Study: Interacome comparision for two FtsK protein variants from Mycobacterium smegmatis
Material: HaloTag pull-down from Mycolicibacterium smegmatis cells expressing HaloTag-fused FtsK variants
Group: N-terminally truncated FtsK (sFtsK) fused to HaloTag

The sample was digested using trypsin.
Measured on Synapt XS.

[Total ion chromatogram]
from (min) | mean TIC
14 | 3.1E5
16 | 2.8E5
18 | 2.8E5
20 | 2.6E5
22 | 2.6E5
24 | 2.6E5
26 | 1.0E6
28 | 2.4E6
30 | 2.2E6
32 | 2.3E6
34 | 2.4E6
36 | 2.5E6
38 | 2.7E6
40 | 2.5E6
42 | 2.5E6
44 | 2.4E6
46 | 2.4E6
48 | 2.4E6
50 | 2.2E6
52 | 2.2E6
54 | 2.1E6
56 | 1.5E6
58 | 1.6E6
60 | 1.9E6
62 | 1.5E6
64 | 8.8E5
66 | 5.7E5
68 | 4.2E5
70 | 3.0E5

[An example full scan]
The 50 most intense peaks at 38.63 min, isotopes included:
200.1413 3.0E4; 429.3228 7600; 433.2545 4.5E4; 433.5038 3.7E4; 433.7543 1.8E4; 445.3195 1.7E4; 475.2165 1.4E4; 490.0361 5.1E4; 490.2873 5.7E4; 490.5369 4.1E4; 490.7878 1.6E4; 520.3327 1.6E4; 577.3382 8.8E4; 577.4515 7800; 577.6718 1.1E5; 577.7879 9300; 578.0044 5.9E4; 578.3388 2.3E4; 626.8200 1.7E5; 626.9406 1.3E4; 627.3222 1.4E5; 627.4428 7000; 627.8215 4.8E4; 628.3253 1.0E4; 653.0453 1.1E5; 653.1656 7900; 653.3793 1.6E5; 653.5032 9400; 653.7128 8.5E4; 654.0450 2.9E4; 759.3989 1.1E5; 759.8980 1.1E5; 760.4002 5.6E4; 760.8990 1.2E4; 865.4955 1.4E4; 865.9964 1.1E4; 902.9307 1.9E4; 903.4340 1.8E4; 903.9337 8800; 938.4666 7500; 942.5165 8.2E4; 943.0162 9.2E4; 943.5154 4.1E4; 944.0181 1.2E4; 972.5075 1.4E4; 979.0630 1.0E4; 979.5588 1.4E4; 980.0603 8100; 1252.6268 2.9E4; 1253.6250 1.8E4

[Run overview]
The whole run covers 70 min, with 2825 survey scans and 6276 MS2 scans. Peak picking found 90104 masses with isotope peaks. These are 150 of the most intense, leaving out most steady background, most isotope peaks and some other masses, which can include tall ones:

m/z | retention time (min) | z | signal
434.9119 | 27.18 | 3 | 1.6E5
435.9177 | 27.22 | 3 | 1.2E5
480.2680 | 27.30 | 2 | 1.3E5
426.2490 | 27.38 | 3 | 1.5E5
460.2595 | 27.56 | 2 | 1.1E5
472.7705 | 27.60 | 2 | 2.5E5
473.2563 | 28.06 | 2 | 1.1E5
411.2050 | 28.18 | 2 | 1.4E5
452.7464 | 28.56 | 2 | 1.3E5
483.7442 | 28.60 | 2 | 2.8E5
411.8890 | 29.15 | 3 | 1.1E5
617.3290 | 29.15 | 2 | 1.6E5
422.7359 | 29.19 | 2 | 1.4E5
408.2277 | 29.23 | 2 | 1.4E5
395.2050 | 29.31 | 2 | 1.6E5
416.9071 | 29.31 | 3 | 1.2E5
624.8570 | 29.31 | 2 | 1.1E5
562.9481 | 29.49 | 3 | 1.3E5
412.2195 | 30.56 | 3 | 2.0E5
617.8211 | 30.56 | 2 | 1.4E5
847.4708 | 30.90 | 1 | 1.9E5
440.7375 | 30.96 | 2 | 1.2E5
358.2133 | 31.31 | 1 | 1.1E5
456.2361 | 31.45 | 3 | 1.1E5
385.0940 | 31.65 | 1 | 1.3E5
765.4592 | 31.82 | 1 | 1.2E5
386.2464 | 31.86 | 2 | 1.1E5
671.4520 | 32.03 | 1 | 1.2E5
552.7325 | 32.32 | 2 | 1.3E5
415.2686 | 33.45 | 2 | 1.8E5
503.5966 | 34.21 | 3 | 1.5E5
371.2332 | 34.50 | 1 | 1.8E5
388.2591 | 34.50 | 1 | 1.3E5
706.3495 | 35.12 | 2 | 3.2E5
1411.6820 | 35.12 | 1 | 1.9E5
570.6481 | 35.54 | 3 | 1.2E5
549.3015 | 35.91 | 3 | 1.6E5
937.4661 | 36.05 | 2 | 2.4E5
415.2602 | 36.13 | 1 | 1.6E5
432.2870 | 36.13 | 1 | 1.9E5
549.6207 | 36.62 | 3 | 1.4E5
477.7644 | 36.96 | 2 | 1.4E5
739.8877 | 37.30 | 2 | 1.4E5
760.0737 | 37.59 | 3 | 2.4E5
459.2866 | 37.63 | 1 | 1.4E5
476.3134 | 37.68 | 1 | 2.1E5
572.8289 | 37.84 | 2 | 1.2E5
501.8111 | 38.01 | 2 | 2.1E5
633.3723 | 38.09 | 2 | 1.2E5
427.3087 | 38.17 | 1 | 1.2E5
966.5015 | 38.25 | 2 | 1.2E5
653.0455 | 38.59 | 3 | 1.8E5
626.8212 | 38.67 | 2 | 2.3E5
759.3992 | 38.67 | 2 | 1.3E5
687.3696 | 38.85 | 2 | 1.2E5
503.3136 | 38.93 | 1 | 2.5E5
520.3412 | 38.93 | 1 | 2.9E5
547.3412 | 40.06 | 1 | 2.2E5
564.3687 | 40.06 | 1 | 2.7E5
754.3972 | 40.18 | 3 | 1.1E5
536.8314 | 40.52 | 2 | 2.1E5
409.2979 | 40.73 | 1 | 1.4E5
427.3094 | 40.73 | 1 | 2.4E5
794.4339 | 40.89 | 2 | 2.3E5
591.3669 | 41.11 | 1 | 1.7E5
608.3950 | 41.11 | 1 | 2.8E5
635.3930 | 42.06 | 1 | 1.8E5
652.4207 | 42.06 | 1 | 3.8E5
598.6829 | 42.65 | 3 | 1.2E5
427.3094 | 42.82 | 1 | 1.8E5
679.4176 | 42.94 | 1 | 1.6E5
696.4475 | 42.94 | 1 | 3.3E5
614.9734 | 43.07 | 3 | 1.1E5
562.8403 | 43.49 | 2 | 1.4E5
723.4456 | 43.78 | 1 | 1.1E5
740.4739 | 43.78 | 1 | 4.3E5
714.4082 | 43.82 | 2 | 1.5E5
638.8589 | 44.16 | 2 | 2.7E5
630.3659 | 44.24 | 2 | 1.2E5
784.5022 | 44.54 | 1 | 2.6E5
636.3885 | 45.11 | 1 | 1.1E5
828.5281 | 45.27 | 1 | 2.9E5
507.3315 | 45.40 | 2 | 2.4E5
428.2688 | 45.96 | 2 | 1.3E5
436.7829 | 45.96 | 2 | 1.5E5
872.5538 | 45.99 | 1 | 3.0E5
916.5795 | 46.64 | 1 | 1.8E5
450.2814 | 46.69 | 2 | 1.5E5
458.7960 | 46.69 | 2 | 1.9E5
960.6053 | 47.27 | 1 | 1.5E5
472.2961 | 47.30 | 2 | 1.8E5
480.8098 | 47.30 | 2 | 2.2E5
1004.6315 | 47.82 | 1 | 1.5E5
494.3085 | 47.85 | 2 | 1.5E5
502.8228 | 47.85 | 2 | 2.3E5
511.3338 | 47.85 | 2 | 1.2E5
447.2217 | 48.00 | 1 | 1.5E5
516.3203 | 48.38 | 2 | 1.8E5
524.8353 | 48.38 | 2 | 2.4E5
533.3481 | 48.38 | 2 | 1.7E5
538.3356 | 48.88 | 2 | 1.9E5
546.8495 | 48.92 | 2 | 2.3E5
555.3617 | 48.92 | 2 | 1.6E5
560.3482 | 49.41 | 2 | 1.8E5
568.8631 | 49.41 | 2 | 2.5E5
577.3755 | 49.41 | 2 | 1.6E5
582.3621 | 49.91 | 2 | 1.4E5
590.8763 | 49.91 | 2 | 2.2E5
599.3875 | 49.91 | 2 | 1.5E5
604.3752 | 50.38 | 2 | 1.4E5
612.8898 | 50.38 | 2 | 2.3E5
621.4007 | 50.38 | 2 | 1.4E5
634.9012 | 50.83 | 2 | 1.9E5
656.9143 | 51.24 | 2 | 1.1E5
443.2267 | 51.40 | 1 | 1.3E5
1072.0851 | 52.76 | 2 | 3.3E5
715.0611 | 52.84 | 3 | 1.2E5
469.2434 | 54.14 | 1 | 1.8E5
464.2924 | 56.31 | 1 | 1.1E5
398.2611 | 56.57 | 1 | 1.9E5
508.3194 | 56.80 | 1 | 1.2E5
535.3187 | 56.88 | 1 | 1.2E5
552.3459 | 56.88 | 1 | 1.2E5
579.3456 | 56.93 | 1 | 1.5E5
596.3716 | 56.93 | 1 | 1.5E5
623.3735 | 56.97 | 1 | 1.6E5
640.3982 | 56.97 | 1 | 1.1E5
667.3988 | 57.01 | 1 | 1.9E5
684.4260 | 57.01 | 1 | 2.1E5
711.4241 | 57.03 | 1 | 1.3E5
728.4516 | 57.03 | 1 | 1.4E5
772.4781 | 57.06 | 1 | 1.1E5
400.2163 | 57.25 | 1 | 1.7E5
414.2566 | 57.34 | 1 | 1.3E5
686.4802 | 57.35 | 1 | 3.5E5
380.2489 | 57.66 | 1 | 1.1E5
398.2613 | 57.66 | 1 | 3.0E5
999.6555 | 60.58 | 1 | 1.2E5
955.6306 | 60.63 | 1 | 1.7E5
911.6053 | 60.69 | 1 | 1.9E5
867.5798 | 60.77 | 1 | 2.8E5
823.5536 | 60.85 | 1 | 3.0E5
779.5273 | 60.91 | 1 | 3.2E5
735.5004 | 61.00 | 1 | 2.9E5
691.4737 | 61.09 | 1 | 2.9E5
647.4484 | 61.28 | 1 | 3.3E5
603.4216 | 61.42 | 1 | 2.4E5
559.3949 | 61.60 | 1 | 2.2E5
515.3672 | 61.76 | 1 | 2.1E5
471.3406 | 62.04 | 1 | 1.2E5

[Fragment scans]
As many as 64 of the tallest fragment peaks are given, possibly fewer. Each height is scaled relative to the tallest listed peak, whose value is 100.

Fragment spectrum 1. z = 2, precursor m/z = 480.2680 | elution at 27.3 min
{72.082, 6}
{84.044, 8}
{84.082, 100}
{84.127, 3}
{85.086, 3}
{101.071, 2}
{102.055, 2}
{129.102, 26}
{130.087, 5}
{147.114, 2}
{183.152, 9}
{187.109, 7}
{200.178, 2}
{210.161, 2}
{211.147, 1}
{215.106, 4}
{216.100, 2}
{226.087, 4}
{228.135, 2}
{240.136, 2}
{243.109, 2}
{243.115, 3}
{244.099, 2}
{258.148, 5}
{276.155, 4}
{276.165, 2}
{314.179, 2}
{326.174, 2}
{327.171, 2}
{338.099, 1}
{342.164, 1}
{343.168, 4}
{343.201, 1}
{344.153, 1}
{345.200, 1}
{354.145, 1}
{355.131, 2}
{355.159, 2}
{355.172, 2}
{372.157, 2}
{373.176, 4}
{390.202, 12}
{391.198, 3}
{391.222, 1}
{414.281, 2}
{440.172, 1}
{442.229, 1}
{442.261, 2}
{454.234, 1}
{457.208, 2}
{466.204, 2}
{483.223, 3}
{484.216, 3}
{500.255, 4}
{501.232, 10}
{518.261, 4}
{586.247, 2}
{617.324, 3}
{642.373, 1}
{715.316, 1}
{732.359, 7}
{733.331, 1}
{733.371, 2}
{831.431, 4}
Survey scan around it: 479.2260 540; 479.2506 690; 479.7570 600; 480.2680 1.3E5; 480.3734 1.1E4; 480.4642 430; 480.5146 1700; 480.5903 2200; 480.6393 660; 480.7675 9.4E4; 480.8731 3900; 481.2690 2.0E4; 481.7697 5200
Ion assignments:
147.114,y1 +K
276.155,y2 +E
390.202,y3 +N
518.261,y4 +Q
617.324,y5 +V
732.359,y6 +D
831.431,y7 +V
343.201,b3 +KVD
442.261,b4 +V
129.102,y1-H2O
130.087,y1-NH3
258.148,y2-H2O
373.176,y3-NH3
500.255,y4-H2O
501.232,y4-NH3
210.161,b2-H2O
211.147,b2-NH3
326.174,b3-NH3
200.178,a2
354.145,internal-QNE-H2O
372.157,internal-QNE
457.208,internal-DVQN
72.082,imm V
84.044,imm E-H2O
84.082,imm K-NH3
101.071,imm Q
102.055,imm E
85.086,imm K-NH3 isotope
Best match: KVDVQNEK
Probability: 0.99
From: Small ribosomal subunit protein uS19 (rpsS, A0QSD5)

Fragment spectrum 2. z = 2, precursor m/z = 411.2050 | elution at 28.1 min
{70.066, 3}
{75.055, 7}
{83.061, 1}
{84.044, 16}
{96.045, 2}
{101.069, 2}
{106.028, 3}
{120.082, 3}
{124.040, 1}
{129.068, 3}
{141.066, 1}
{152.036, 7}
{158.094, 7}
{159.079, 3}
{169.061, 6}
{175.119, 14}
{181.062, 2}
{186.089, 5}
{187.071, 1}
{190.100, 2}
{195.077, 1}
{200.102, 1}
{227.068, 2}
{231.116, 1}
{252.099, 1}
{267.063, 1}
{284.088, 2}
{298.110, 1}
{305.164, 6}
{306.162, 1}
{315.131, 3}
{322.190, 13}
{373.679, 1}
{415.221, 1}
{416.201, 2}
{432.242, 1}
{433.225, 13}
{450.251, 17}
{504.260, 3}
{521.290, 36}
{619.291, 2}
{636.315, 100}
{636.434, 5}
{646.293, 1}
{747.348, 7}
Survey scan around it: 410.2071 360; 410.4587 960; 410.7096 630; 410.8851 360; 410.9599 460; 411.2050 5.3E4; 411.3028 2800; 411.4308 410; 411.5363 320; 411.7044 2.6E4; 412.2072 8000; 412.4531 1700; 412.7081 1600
Ion assignments:
175.119,y1 +R
322.190,y2 +F
450.251,y3 +Q
521.290,y4 +A
636.315,y5 +D
186.089,b2 +GQ
305.164,y2-NH3
432.242,y3-H2O
433.225,y3-NH3
504.260,y4-NH3
619.291,y5-NH3
747.348,y6-NH3
169.061,b2-NH3
284.088,b3-NH3
158.094,a2
315.131,internal-QDA
84.044,imm Q-NH3
120.082,imm F
Best match: GQDAQFR
Probability: 0.99
From: FHA domain protein (MSMEG_0035, A0QNG7)

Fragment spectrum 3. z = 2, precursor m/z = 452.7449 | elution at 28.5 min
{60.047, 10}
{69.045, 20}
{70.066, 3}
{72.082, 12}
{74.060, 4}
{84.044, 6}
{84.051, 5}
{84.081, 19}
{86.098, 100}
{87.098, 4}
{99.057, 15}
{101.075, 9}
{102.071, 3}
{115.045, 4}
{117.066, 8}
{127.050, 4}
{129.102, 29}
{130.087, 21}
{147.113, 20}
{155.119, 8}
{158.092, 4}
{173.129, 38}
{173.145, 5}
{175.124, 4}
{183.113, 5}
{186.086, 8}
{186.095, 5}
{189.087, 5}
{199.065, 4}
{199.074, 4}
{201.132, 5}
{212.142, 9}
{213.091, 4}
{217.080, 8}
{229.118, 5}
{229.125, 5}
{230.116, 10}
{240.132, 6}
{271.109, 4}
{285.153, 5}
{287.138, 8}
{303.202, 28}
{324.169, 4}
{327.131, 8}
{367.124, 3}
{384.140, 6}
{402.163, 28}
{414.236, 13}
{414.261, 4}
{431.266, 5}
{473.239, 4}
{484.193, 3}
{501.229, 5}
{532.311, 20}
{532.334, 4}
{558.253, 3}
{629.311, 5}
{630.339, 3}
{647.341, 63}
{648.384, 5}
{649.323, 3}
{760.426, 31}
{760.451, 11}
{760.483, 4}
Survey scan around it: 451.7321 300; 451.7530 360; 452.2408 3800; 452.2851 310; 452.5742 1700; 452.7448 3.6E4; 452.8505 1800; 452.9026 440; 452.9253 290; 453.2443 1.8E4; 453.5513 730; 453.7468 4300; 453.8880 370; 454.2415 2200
Ion assignments:
147.113,y1 +K
303.202,y3 +GV
431.266,y4 +Q
532.311,y5 +T
647.341,y6 +D
324.169,y6++
760.426,y7 +L
129.102,y1-H2O
130.087,y1-NH3
414.236,y4-NH3
127.050,b2-H2O
240.132,b3-H2O
117.066,a2
158.092,internal-QG-CO
186.086,internal-QG
229.118,internal-LD
230.116,internal-TQ
287.138,internal-TQG
402.163,internal-DTQG
72.082,imm V
74.060,imm T
84.044,imm Q-NH3
84.081,imm K-NH3
86.098,imm L/I
Best match: GSLDTQGVK
Probability: 0.99
From: Small ribosomal subunit protein uS12 (rpsL, A0QS96)

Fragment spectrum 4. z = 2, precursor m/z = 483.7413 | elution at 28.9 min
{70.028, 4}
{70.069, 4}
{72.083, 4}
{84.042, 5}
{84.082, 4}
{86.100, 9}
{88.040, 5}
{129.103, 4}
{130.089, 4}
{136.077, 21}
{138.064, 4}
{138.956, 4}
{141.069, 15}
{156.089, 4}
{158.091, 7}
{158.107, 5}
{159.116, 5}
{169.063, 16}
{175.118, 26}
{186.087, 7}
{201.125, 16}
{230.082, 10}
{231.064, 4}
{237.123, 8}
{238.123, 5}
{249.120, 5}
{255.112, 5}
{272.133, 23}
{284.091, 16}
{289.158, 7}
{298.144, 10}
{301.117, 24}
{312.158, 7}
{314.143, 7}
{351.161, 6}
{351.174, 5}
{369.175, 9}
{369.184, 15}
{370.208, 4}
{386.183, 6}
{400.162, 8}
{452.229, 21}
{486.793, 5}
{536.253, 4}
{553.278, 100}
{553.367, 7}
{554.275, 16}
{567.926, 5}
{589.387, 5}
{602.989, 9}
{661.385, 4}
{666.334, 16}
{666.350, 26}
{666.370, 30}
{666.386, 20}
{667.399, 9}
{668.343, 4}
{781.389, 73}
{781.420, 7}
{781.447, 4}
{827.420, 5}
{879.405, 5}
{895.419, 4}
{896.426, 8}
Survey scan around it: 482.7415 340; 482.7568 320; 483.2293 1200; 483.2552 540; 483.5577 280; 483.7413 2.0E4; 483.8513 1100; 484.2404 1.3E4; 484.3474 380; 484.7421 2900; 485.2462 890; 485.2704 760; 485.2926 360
Ion assignments:
175.118,y1 +R
289.158,y2 +N
452.229,y3 +Y
553.278,y4 +T
666.350,y5 +I
781.389,y6 +D
895.419,y7 +N
186.087,b2 +AN
301.117,b3 +D
272.133,y2-NH3
536.253,y4-NH3
169.063,b2-NH3
284.091,b3-NH3
158.091,a2
88.040,imm D
136.077,imm Y
Best match: ANDITYNR
Probability: 0.99
From: Large ribosomal subunit protein bL20 (rplT, A0QYU6)

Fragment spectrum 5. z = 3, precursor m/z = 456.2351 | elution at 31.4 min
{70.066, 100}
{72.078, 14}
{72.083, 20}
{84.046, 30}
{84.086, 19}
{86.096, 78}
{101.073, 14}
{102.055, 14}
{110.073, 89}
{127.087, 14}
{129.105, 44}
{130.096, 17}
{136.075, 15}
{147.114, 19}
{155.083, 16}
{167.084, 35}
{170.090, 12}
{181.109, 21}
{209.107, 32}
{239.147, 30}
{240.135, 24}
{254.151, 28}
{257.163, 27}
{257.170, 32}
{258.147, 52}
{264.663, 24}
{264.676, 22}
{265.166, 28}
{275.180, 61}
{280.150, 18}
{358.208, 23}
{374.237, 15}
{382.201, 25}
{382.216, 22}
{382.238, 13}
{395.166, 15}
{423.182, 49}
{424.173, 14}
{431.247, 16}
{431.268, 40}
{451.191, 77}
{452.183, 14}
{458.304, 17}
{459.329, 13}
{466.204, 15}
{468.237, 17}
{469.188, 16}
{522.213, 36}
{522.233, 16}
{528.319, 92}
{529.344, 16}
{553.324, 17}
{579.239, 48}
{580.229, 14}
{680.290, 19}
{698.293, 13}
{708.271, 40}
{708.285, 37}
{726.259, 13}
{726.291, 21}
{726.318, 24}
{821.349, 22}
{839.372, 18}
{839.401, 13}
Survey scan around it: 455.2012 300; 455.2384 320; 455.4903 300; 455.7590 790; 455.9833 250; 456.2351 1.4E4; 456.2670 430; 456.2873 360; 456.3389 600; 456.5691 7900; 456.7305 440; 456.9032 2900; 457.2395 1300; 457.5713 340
Ion assignments:
147.114,y1 +K
374.237,y3 +VQ
431.268,y4 +G
528.319,y5 +P
264.663,y5++
469.188,b4
726.291,b7 +AGE
839.372,b8 +L
257.163,y2-H2O
258.147,y2-NH3
522.213,b5-H2O
579.239,b6-H2O
708.271,b7-H2O
821.349,b8-H2O
102.055,a1
698.293,a7
127.087,internal-PG-CO
155.083,internal-PG
181.109,internal-AH-CO
209.107,internal-AH
254.151,internal-PGV
70.066,imm P
72.078,imm V
84.046,imm E-H2O
86.096,imm L/I
110.073,imm H
Best match: EMAHAGELPGVQK
Probability: 0.99
From: Small ribosomal subunit protein uS14B (rpsZ, A0QSG2)

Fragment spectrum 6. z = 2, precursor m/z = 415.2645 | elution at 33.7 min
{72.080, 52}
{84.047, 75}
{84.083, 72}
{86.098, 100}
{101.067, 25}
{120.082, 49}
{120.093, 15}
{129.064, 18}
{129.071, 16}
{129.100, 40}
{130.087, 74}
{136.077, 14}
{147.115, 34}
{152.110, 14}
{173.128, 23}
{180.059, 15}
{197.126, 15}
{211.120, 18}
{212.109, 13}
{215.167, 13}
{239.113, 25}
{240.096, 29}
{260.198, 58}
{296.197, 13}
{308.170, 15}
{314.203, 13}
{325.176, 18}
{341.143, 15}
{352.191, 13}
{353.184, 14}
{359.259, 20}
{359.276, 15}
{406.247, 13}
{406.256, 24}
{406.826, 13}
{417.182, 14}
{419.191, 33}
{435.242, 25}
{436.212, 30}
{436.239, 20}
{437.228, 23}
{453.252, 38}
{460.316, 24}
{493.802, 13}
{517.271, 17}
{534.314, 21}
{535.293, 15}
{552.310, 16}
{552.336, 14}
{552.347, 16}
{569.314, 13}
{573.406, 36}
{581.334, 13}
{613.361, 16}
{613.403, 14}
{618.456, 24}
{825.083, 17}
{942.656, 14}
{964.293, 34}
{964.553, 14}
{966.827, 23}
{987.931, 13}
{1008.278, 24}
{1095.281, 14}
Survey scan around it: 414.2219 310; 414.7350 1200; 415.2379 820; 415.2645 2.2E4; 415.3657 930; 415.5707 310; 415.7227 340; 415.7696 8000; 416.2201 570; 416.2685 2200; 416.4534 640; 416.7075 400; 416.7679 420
Ion assignments:
147.115,y1 +K
260.198,y2 +L
359.259,y3 +V
460.316,y4 +T
573.406,y5 +L
130.087,y1-NH3
239.113,b2-H2O
240.096,b2-NH3
352.191,b3-H2O
353.184,b3-NH3
453.252,b4-H2O
552.310,b5-H2O
406.256,p-H2O++
72.080,imm V
86.098,imm L/I
Best match: QQLTVLK
Probability: 0.98
From: Large ribosomal subunit protein bL21 (rplU, A0R151)

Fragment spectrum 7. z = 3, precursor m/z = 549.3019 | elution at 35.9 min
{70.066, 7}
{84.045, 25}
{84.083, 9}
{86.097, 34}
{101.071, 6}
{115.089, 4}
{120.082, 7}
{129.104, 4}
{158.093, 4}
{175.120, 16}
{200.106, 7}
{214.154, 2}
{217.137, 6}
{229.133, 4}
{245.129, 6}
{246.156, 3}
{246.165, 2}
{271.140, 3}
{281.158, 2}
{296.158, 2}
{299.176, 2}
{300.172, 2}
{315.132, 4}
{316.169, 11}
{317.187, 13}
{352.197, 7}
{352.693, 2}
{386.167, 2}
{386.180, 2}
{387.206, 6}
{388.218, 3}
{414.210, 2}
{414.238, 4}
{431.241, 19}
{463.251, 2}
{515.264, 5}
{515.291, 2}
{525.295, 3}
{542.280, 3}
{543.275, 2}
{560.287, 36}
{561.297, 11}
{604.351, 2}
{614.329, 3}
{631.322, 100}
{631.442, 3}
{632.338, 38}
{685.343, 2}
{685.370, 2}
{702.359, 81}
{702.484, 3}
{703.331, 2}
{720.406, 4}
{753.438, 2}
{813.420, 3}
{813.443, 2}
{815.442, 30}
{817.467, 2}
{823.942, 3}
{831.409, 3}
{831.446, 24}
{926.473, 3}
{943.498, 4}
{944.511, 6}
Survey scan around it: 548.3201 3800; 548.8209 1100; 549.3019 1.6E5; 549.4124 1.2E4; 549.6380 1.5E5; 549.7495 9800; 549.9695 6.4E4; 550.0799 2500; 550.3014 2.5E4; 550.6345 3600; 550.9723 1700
Ion assignments:
175.120,y1 +R
246.156,y2 +A
431.241,y4 +NA
560.287,y5 +E
631.322,y6 +A
316.169,y6++
702.359,y7 +A
815.442,y8 +L
943.498,y9 +Q
317.187,b3 +KST
414.238,b4 +P
561.297,b5 +F
281.158,b5++
632.338,b6 +A
352.197,b7++ +A
831.446,b8 +Q
944.511,b9 +L
158.093,y1-NH3
229.133,y2-NH3
300.172,y3-NH3
414.210,y4-NH3
542.280,y5-H2O
685.343,y7-NH3
926.473,y9-NH3
463.251,y9-H2O++
299.176,b3-H2O
614.329,b6-H2O
685.370,b7-H2O
813.420,b8-H2O
604.351,a6
200.106,internal-AQ
217.137,internal-PF-CO
245.129,internal-PF
271.140,internal-AAQ
315.132,internal-AEN
386.167,internal-AAEN
387.206,internal-PFAA
515.264,internal-PFAAQ
70.066,imm P
84.045,imm E-H2O
86.097,imm L/I
101.071,imm Q
120.082,imm F
Best match: KSTPFAAQLAAENAAR
Probability: 0.99
From: Small ribosomal subunit protein uS11 (rpsK, A0QSL6)

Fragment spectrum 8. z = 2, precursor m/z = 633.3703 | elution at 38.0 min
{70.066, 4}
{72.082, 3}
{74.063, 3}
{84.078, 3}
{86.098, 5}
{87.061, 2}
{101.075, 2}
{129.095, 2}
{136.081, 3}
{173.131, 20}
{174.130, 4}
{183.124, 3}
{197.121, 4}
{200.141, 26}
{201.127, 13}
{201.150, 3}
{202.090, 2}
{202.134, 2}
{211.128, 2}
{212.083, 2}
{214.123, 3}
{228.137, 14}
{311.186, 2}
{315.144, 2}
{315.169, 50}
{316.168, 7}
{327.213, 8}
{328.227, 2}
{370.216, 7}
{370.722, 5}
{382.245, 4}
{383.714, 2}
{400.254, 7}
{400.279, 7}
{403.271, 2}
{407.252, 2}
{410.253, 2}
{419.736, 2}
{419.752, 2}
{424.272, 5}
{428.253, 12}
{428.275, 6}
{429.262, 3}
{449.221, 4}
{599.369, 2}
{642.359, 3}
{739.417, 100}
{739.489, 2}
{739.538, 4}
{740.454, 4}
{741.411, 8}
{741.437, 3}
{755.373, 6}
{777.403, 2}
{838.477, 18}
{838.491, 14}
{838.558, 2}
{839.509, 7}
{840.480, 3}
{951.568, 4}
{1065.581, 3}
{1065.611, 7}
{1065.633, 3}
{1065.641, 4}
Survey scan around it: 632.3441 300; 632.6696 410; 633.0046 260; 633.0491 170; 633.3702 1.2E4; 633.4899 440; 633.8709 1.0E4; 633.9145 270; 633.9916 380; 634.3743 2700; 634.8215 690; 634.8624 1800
Ion assignments:
642.359,y6
739.417,y7 +P
370.216,y7++
838.477,y8 +V
419.736,y8++
951.568,y9 +I
1065.611,y10 +N
201.127,b2 +TV
315.169,b3 +N
428.253,b4 +I
173.131,a2
400.254,a4
200.141,internal-NI-CO
228.137,internal-NI
424.272,internal-PVAR
70.066,imm P
72.082,imm V
86.098,imm L/I
Best match: TVNIVPVARPEA
Probability: 0.90
From: Large ribosomal subunit protein bL27 (rpmA, A0R150)

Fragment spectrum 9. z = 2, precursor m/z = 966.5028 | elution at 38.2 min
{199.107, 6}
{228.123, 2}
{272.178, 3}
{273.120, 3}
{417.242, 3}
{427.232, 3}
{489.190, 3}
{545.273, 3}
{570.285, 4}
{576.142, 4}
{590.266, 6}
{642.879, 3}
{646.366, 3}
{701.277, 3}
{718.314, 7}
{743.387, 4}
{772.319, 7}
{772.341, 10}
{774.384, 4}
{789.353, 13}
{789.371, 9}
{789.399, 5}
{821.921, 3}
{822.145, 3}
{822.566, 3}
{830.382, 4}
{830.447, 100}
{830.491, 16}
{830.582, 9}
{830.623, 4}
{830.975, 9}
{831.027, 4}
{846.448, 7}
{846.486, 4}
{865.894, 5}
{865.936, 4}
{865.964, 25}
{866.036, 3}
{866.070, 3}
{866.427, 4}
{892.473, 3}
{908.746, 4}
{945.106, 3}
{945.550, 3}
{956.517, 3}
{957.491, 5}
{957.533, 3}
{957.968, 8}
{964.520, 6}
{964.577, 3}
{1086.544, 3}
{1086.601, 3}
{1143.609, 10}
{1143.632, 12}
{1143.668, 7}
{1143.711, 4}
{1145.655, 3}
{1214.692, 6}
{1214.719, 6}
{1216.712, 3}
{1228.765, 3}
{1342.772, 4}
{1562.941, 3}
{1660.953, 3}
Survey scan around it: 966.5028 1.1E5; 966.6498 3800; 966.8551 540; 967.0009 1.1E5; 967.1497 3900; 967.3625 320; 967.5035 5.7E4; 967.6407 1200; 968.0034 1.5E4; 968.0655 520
Ion assignments:
272.178,y2 +PR
646.366,y6
846.486,y8 +TV
945.550,y9 +V
1143.632,y11 +PT
1214.692,y12 +A
830.447,y16++
865.964,y17++ +A
273.120,b3 +SNA
590.266,b6 +PGY
718.314,b7 +Q
789.353,b8 +A
1086.544,b11 +PTV
821.921,y16-NH3++
701.277,b7-NH3
772.319,b8-NH3
957.491,p-H2O++
957.968,p-NH3++
Best match: SNAPGYQAPTVTVSSSLPR
Probability: 0.90
From: Probable cytosol aminopeptidase (pepA, A0R069)

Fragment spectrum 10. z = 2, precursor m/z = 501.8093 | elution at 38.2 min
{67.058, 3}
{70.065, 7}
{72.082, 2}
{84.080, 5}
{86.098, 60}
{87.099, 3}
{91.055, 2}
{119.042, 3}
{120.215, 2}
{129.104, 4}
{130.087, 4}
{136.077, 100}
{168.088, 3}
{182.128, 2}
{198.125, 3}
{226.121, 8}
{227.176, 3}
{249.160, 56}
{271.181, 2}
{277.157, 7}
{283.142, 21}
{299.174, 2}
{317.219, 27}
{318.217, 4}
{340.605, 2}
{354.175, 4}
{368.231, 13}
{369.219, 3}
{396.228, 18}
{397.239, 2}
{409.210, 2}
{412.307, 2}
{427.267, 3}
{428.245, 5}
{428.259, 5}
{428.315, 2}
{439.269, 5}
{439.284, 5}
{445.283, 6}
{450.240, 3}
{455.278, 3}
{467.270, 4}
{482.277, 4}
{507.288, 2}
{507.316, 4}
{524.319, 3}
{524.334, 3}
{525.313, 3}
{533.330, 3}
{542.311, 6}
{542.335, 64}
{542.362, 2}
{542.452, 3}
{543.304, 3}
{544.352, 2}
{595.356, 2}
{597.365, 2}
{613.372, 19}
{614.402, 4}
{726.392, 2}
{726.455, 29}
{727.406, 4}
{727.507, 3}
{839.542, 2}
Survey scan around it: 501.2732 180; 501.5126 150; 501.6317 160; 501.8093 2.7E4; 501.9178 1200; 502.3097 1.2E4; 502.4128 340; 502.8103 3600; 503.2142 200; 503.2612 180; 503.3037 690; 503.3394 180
Ion assignments:
317.219,y3 +GLK
445.283,y4 +Q
542.335,y5 +P
613.372,y6 +A
726.455,y7 +I
839.542,y8 +I
277.157,b2 +YI
129.104,y1-H2O
130.087,y1-NH3
427.267,y4-H2O
428.259,y4-NH3
726.392,b7-NH3
249.160,a2
198.125,internal-PQ-CO
226.121,internal-PQ
227.176,internal-II
283.142,internal-PQG
299.174,internal-QGL
396.228,internal-PQGL
70.065,imm P
84.080,imm K-NH3
86.098,imm L/I
136.077,imm Y
Best match: YIIAPQGLK
Probability: 0.99
From: Large ribosomal subunit protein uL2 (rplB, A0QSD4)

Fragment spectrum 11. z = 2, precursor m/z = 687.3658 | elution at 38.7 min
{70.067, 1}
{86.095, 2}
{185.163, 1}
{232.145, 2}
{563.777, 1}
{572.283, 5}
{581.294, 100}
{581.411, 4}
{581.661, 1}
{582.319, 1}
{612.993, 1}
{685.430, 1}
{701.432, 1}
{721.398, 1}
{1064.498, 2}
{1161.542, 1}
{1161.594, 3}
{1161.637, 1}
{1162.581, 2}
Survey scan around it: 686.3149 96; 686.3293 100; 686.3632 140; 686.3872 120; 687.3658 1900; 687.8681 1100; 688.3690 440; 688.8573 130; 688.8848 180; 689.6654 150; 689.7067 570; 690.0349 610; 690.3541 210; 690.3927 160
Ion assignments:
1064.498,y10
1161.542,y11 +P
581.294,y11++
572.283,y11-H2O++
185.163,a2
70.067,imm P
86.095,imm L/I
Best match: LVPGTGQFNLDGR
Probability: 0.50
From: Small ribosomal subunit protein uS9 (rpsI, A0QSP9), if the peptide is right

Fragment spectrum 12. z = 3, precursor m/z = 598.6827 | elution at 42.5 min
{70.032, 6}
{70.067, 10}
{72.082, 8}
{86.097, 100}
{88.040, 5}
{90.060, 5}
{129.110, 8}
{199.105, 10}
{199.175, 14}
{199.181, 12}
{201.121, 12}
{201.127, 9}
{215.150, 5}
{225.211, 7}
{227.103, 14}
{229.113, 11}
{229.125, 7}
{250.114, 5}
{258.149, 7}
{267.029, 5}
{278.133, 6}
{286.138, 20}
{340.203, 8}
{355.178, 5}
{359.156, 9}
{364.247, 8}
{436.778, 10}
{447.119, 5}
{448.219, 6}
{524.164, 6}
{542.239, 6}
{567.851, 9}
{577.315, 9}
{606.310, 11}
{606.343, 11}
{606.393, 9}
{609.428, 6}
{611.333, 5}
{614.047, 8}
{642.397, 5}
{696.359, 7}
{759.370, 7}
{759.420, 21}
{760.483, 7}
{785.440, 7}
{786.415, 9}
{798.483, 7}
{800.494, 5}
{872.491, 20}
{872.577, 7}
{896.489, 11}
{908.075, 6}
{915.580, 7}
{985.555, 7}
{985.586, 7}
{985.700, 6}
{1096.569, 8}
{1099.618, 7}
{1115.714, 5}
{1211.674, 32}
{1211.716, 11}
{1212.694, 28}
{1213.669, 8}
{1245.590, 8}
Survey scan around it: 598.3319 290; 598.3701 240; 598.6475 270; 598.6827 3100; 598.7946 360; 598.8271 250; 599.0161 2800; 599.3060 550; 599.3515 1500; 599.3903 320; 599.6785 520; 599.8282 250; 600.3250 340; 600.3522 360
Ion assignments:
759.420,y6
872.491,y7 +I
985.586,y8 +I
1211.674,y10 +PE
606.343,y10++
199.181,a2
70.067,imm P
72.082,imm V
86.097,imm L/I
88.040,imm D
Best match: LIDLGAPEIIVNNEKR
Probability: 0.90
From: DNA-directed RNA polymerase subunit beta' (rpoC, A0QS66)

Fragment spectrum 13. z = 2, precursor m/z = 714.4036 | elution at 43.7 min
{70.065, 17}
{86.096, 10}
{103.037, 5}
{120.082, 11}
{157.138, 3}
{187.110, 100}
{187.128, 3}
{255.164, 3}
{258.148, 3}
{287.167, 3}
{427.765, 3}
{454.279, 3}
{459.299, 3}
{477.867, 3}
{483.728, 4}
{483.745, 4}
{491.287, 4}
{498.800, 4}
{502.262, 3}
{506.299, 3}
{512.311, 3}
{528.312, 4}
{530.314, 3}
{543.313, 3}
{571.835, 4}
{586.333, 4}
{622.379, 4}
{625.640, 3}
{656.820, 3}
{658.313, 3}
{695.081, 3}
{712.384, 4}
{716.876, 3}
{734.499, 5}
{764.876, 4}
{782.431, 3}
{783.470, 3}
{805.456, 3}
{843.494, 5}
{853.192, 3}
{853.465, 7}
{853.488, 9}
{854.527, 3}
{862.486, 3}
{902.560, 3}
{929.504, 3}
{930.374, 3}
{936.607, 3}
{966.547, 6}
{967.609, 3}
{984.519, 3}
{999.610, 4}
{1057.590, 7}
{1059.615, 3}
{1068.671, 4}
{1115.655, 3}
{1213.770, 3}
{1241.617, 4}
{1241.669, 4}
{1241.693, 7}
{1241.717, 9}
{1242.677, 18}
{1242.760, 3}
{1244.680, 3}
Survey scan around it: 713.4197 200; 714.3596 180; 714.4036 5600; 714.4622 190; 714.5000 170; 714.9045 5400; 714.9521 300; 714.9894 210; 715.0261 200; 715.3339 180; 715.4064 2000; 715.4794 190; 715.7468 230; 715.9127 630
Ion assignments:
187.110,y2 +PA
258.148,y3 +A
528.312,b6
853.488,b9 +PID
966.547,b10 +L
1241.693,b13 +FGA
157.138,a2
70.065,imm P
86.096,imm L/I
120.082,imm F
Best match: LAAGSKPIDLFGAPA
Probability: 0.90
From: Large ribosomal subunit protein uL23 (rplW, A0QSD3)

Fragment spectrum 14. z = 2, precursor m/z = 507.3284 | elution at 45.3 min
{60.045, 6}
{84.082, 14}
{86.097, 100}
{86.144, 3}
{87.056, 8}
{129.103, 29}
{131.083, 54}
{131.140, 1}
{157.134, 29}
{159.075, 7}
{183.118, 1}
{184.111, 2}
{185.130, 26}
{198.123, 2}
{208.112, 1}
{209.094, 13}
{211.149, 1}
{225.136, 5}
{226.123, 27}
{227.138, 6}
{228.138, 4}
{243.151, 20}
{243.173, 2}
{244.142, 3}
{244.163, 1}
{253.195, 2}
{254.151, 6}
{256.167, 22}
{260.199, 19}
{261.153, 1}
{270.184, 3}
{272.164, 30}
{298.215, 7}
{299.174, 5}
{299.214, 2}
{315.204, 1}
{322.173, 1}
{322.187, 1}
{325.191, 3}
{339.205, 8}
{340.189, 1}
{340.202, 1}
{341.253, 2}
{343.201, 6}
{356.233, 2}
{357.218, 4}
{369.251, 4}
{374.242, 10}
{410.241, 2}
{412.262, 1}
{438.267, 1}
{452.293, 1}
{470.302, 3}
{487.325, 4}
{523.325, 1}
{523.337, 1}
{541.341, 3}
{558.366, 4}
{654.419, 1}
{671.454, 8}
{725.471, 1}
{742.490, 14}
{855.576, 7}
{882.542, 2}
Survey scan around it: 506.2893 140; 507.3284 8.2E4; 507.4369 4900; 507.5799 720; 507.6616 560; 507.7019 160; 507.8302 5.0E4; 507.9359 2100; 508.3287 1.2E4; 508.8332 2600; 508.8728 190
Ion assignments:
260.199,y2 +KL
374.242,y3 +N
487.325,y4 +L
558.366,y5 +A
671.454,y6 +L
742.490,y7 +A
855.576,y8 +L
159.075,b2 +SA
272.164,b3 +L
343.201,b4 +A
882.542,b9
243.173,y2-NH3
356.233,y3-H2O
357.218,y3-NH3
470.302,y4-NH3
541.341,y5-NH3
654.419,y6-NH3
725.471,y7-NH3
254.151,b3-H2O
325.191,b4-H2O
438.267,b5-H2O
60.045,a1
131.083,a2
244.163,a3
315.204,a4
157.134,internal-AL-CO
185.130,internal-AL
228.138,internal-LN
256.167,internal-ALA
298.215,internal-LAL
299.174,internal-ALN
369.251,internal-ALAL
412.262,internal-LALN
84.082,imm K-NH3
86.097,imm L/I
87.056,imm N
Best match: SALALALNKL
Probability: 0.99
From: Small ribosomal subunit protein bS20 (rpsT, A0R102)

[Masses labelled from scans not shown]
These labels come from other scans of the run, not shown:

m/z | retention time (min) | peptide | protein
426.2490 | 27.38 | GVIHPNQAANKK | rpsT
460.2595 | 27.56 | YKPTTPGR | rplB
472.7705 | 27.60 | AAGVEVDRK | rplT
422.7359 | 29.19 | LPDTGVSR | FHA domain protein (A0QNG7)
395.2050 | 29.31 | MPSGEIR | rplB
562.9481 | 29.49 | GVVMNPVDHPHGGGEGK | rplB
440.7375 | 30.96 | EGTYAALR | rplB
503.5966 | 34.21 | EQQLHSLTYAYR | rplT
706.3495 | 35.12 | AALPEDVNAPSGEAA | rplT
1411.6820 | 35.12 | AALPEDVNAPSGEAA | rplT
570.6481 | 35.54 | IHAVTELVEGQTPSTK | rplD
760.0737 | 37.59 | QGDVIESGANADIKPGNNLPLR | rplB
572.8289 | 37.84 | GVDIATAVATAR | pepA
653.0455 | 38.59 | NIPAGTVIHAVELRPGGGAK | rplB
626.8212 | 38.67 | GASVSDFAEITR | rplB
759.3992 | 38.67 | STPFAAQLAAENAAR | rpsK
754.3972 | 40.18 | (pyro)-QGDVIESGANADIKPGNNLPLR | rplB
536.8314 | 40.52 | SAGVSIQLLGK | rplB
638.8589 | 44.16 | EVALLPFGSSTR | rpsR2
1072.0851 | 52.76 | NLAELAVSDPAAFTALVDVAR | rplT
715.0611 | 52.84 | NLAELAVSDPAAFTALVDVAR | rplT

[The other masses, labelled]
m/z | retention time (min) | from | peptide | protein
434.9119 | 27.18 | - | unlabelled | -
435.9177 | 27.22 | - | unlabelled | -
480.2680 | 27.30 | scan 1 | KVDVQNEK | rpsS
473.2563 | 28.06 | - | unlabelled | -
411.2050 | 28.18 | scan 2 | GQDAQFR | FHA domain protein (A0QNG7)
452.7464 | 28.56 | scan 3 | GSLDTQGVK | rpsL
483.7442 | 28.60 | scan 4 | ANDITYNR | rplT
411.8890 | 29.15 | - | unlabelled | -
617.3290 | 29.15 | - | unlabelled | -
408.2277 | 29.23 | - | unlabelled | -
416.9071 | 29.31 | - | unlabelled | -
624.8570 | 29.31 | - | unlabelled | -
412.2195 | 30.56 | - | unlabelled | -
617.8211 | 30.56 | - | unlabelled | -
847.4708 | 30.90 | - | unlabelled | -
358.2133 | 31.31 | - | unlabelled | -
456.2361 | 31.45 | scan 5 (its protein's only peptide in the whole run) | EMAHAGELPGVQK | rpsZ (rests on one peptide)
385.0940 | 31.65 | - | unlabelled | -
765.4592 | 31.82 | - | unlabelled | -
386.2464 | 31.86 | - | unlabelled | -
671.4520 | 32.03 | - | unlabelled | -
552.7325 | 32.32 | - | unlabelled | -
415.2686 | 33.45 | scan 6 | QQLTVLK | rplU
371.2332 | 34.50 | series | likely an ethoxylated polymer, one of a series 44.026 Da apart in neutral mass | -
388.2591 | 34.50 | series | likely an ethoxylated polymer, one of a series 44.026 Da apart in neutral mass | -
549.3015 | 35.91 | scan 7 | KSTPFAAQLAAENAAR | rpsK
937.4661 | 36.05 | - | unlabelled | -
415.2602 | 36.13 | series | likely an ethoxylated polymer, one of a series 44.026 Da apart in neutral mass | -
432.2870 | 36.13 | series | likely an ethoxylated polymer, one of a series 44.026 Da apart in neutral mass | -
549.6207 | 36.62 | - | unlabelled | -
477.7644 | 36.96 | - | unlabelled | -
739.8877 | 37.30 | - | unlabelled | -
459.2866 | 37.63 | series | likely an ethoxylated polymer, one of a series 44.026 Da apart in neutral mass | -
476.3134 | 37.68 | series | likely an ethoxylated polymer, one of a series 44.026 Da apart in neutral mass | -
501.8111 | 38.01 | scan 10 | YIIAPQGLK | rplB
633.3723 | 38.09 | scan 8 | TVNIVPVARPEA | rpmA
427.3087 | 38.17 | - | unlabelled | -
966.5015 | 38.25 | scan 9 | SNAPGYQAPTVTVSSSLPR | pepA
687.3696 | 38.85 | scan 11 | LVPGTGQFNLDGR (uncertain) | rpsI, if the peptide is right
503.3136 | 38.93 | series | likely an ethoxylated polymer, one of a series 44.026 Da apart in neutral mass | -
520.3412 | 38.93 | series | likely an ethoxylated polymer, one of a series 44.026 Da apart in neutral mass | -
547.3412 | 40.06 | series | likely an ethoxylated polymer, one of a series 44.026 Da apart in neutral mass | -
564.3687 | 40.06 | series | likely an ethoxylated polymer, one of a series 44.026 Da apart in neutral mass | -
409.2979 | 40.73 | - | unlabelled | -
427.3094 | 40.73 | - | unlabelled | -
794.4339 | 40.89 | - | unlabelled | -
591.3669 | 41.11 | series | likely an ethoxylated polymer, one of a series 44.026 Da apart in neutral mass | -
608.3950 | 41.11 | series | likely an ethoxylated polymer, one of a series 44.026 Da apart in neutral mass | -
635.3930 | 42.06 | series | likely an ethoxylated polymer, one of a series 44.026 Da apart in neutral mass | -
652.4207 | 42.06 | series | likely an ethoxylated polymer, one of a series 44.026 Da apart in neutral mass | -
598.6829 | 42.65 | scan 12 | LIDLGAPEIIVNNEKR | rpoC
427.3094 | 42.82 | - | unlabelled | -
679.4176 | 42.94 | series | likely an ethoxylated polymer, one of a series 44.026 Da apart in neutral mass | -
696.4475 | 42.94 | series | likely an ethoxylated polymer, one of a series 44.026 Da apart in neutral mass | -
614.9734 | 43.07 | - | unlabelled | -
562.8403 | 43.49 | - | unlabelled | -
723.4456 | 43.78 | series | likely an ethoxylated polymer, one of a series 44.026 Da apart in neutral mass | -
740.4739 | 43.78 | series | likely an ethoxylated polymer, one of a series 44.026 Da apart in neutral mass | -
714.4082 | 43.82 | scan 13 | LAAGSKPIDLFGAPA | rplW
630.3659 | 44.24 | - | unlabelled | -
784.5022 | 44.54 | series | likely an ethoxylated polymer, one of a series 44.026 Da apart in neutral mass | -
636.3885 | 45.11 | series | likely an ethoxylated polymer, one of a series 44.026 Da apart in neutral mass | -
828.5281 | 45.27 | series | likely an ethoxylated polymer, one of a series 44.026 Da apart in neutral mass | -
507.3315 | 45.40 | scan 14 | SALALALNKL | rpsT
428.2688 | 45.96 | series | likely an ethoxylated polymer, one of a series 44.026 Da apart in neutral mass | -
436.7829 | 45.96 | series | likely an ethoxylated polymer, one of a series 44.026 Da apart in neutral mass | -
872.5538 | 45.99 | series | likely an ethoxylated polymer, one of a series 44.026 Da apart in neutral mass | -
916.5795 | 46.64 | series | likely an ethoxylated polymer, one of a series 44.026 Da apart in neutral mass | -
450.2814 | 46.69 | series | likely an ethoxylated polymer, one of a series 44.026 Da apart in neutral mass | -
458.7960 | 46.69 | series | likely an ethoxylated polymer, one of a series 44.026 Da apart in neutral mass | -
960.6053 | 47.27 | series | likely an ethoxylated polymer, one of a series 44.026 Da apart in neutral mass | -
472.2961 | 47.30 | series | likely an ethoxylated polymer, one of a series 44.026 Da apart in neutral mass | -
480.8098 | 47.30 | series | likely an ethoxylated polymer, one of a series 44.026 Da apart in neutral mass | -
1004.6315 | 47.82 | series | likely an ethoxylated polymer, one of a series 44.026 Da apart in neutral mass | -
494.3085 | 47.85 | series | likely an ethoxylated polymer, one of a series 44.026 Da apart in neutral mass | -
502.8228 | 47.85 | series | likely an ethoxylated polymer, one of a series 44.026 Da apart in neutral mass | -
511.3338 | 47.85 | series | likely an ethoxylated polymer, one of a series 44.026 Da apart in neutral mass | -
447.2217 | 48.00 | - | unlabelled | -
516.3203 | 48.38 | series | likely an ethoxylated polymer, one of a series 44.026 Da apart in neutral mass | -
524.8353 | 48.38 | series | likely an ethoxylated polymer, one of a series 44.026 Da apart in neutral mass | -
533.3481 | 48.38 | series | likely an ethoxylated polymer, one of a series 44.026 Da apart in neutral mass | -
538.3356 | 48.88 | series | likely an ethoxylated polymer, one of a series 44.026 Da apart in neutral mass | -
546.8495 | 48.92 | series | likely an ethoxylated polymer, one of a series 44.026 Da apart in neutral mass | -
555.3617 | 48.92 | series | likely an ethoxylated polymer, one of a series 44.026 Da apart in neutral mass | -
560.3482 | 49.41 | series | likely an ethoxylated polymer, one of a series 44.026 Da apart in neutral mass | -
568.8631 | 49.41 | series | likely an ethoxylated polymer, one of a series 44.026 Da apart in neutral mass | -
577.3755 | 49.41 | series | likely an ethoxylated polymer, one of a series 44.026 Da apart in neutral mass | -
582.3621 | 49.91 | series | likely an ethoxylated polymer, one of a series 44.026 Da apart in neutral mass | -
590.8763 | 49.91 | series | likely an ethoxylated polymer, one of a series 44.026 Da apart in neutral mass | -
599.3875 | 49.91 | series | likely an ethoxylated polymer, one of a series 44.026 Da apart in neutral mass | -
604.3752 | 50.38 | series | likely an ethoxylated polymer, one of a series 44.026 Da apart in neutral mass | -
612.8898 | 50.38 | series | likely an ethoxylated polymer, one of a series 44.026 Da apart in neutral mass | -
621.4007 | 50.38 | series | likely an ethoxylated polymer, one of a series 44.026 Da apart in neutral mass | -
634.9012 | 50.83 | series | likely an ethoxylated polymer, one of a series 44.026 Da apart in neutral mass | -
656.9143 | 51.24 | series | likely an ethoxylated polymer, one of a series 44.026 Da apart in neutral mass | -
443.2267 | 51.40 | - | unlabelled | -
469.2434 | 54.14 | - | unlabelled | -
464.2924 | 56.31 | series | likely an ethoxylated polymer, one of a series 44.026 Da apart in neutral mass | -
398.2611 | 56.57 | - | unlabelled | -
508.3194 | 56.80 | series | likely an ethoxylated polymer, one of a series 44.026 Da apart in neutral mass | -
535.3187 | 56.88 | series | likely an ethoxylated polymer, one of a series 44.026 Da apart in neutral mass | -
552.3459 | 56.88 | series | likely an ethoxylated polymer, one of a series 44.026 Da apart in neutral mass | -
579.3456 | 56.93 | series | likely an ethoxylated polymer, one of a series 44.026 Da apart in neutral mass | -
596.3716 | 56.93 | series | likely an ethoxylated polymer, one of a series 44.026 Da apart in neutral mass | -
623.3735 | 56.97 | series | likely an ethoxylated polymer, one of a series 44.026 Da apart in neutral mass | -
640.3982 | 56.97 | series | likely an ethoxylated polymer, one of a series 44.026 Da apart in neutral mass | -
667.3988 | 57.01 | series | likely an ethoxylated polymer, one of a series 44.026 Da apart in neutral mass | -
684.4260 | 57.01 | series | likely an ethoxylated polymer, one of a series 44.026 Da apart in neutral mass | -
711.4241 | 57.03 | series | likely an ethoxylated polymer, one of a series 44.026 Da apart in neutral mass | -
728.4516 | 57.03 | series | likely an ethoxylated polymer, one of a series 44.026 Da apart in neutral mass | -
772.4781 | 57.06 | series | likely an ethoxylated polymer, one of a series 44.026 Da apart in neutral mass | -
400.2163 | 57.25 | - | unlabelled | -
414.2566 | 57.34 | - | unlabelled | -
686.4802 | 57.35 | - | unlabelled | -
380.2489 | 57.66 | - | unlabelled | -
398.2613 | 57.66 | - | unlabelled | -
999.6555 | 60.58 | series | likely an ethoxylated polymer, one of a series 44.026 Da apart in neutral mass | -
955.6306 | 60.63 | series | likely an ethoxylated polymer, one of a series 44.026 Da apart in neutral mass | -
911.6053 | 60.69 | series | likely an ethoxylated polymer, one of a series 44.026 Da apart in neutral mass | -
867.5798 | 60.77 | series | likely an ethoxylated polymer, one of a series 44.026 Da apart in neutral mass | -
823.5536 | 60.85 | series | likely an ethoxylated polymer, one of a series 44.026 Da apart in neutral mass | -
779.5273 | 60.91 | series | likely an ethoxylated polymer, one of a series 44.026 Da apart in neutral mass | -
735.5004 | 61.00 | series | likely an ethoxylated polymer, one of a series 44.026 Da apart in neutral mass | -
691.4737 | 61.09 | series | likely an ethoxylated polymer, one of a series 44.026 Da apart in neutral mass | -
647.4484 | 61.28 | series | likely an ethoxylated polymer, one of a series 44.026 Da apart in neutral mass | -
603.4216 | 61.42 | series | likely an ethoxylated polymer, one of a series 44.026 Da apart in neutral mass | -
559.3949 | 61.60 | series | likely an ethoxylated polymer, one of a series 44.026 Da apart in neutral mass | -
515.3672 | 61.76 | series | likely an ethoxylated polymer, one of a series 44.026 Da apart in neutral mass | -
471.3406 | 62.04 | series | likely an ethoxylated polymer, one of a series 44.026 Da apart in neutral mass | -

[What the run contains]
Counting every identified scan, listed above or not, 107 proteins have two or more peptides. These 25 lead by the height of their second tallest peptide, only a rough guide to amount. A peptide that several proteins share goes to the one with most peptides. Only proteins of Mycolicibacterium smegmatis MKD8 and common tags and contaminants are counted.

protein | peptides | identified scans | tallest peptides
Large ribosomal subunit protein bL20 (rplT, A0QYU6) | 9 | 27 | 3.3E5 3.2E5 2.8E5
Large ribosomal subunit protein uL2 (rplB, A0QSD4) | 16 | 62 | 2.4E5 2.3E5 2.1E5
Small ribosomal subunit protein bS20 (rpsT, A0R102) | 7 | 14 | 2.4E5 1.5E5 8.9E4
FHA domain protein (MSMEG_0035, A0QNG7) | 7 | 11 | 1.4E5 1.4E5 8.8E4
Small ribosomal subunit protein uS19 (rpsS, A0QSD5) | 8 | 12 | 2.2E5 1.3E5 3.4E4
Small ribosomal subunit protein uS11 (rpsK, A0QSL6) | 6 | 10 | 1.6E5 1.3E5 6.7E4
Probable cytosol aminopeptidase (pepA, A0R069) | 13 | 17 | 1.2E5 1.2E5 1.0E5
Large ribosomal subunit protein bL27 (rpmA, A0R150) | 5 | 8 | 1.2E5 1.0E5 6.4E4
DNA-directed RNA polymerase subunit beta' (rpoC, A0QS66) | 25 | 26 | 1.2E5 9.7E4 5.2E4
Small ribosomal subunit protein uS9 (rpsI, A0QSP9) | 11 | 14 | 1.2E5 9.5E4 6.8E4
Large ribosomal subunit protein uL1 (rplA, A0QS46) | 11 | 11 | 1.0E5 9.4E4 8.9E4
Lsr2 protein (MSMEG_1060, A0QRB8) | 4 | 8 | 2.3E5 9.2E4 0
Large ribosomal subunit protein uL4 (rplD, A0QSD2) | 7 | 14 | 1.2E5 8.9E4 3.6E4
Large ribosomal subunit protein uL15 (rplO, A0A2U9PLF2) | 7 | 14 | 1.1E5 8.9E4 0
Cold-shock DNA-binding domain protein (D806_055850, A0A2U9PXK1) | 3 | 3 | 8.9E4 8.6E4 0
Small ribosomal subunit protein uS12 (rpsL, A0QS96) | 2 | 2 | 1.3E5 8.5E4
Large ribosomal subunit protein uL23 (rplW, A0QSD3) | 4 | 4 | 1.5E5 8.4E4 2.4E4
Keratin, type II cytoskeletal 1 (KRT1, P04264, Homo sapiens), a common contaminant | 10 | 13 | 1.1E5 7.6E4 3.5E4
Trypsin (P00761, Sus scrofa), a common contaminant | 2 | 4 | 1.8E5 7.0E4
Large ribosomal subunit protein bL21 (rplU, A0R151) | 5 | 6 | 1.8E5 6.8E4 1.7E4
Small ribosomal subunit protein bS18B (rpsR2, A0R7F7) | 6 | 9 | 2.7E5 5.3E4 4.9E4
Small ribosomal subunit protein uS13 (rpsM, A0QSL5) | 3 | 4 | 8.3E4 5.3E4 2800
Elongation factor Tu (tuf, A0QS98) | 5 | 5 | 8.4E4 4.9E4 3.7E4
Small ribosomal subunit protein uS17 (rpsQ, A0QSE0) | 6 | 6 | 6.0E4 4.8E4 3.6E4
Chaperonin GroEL 2 (groEL2, A0QQU5) | 7 | 7 | 6.1E4 4.3E4 3.0E4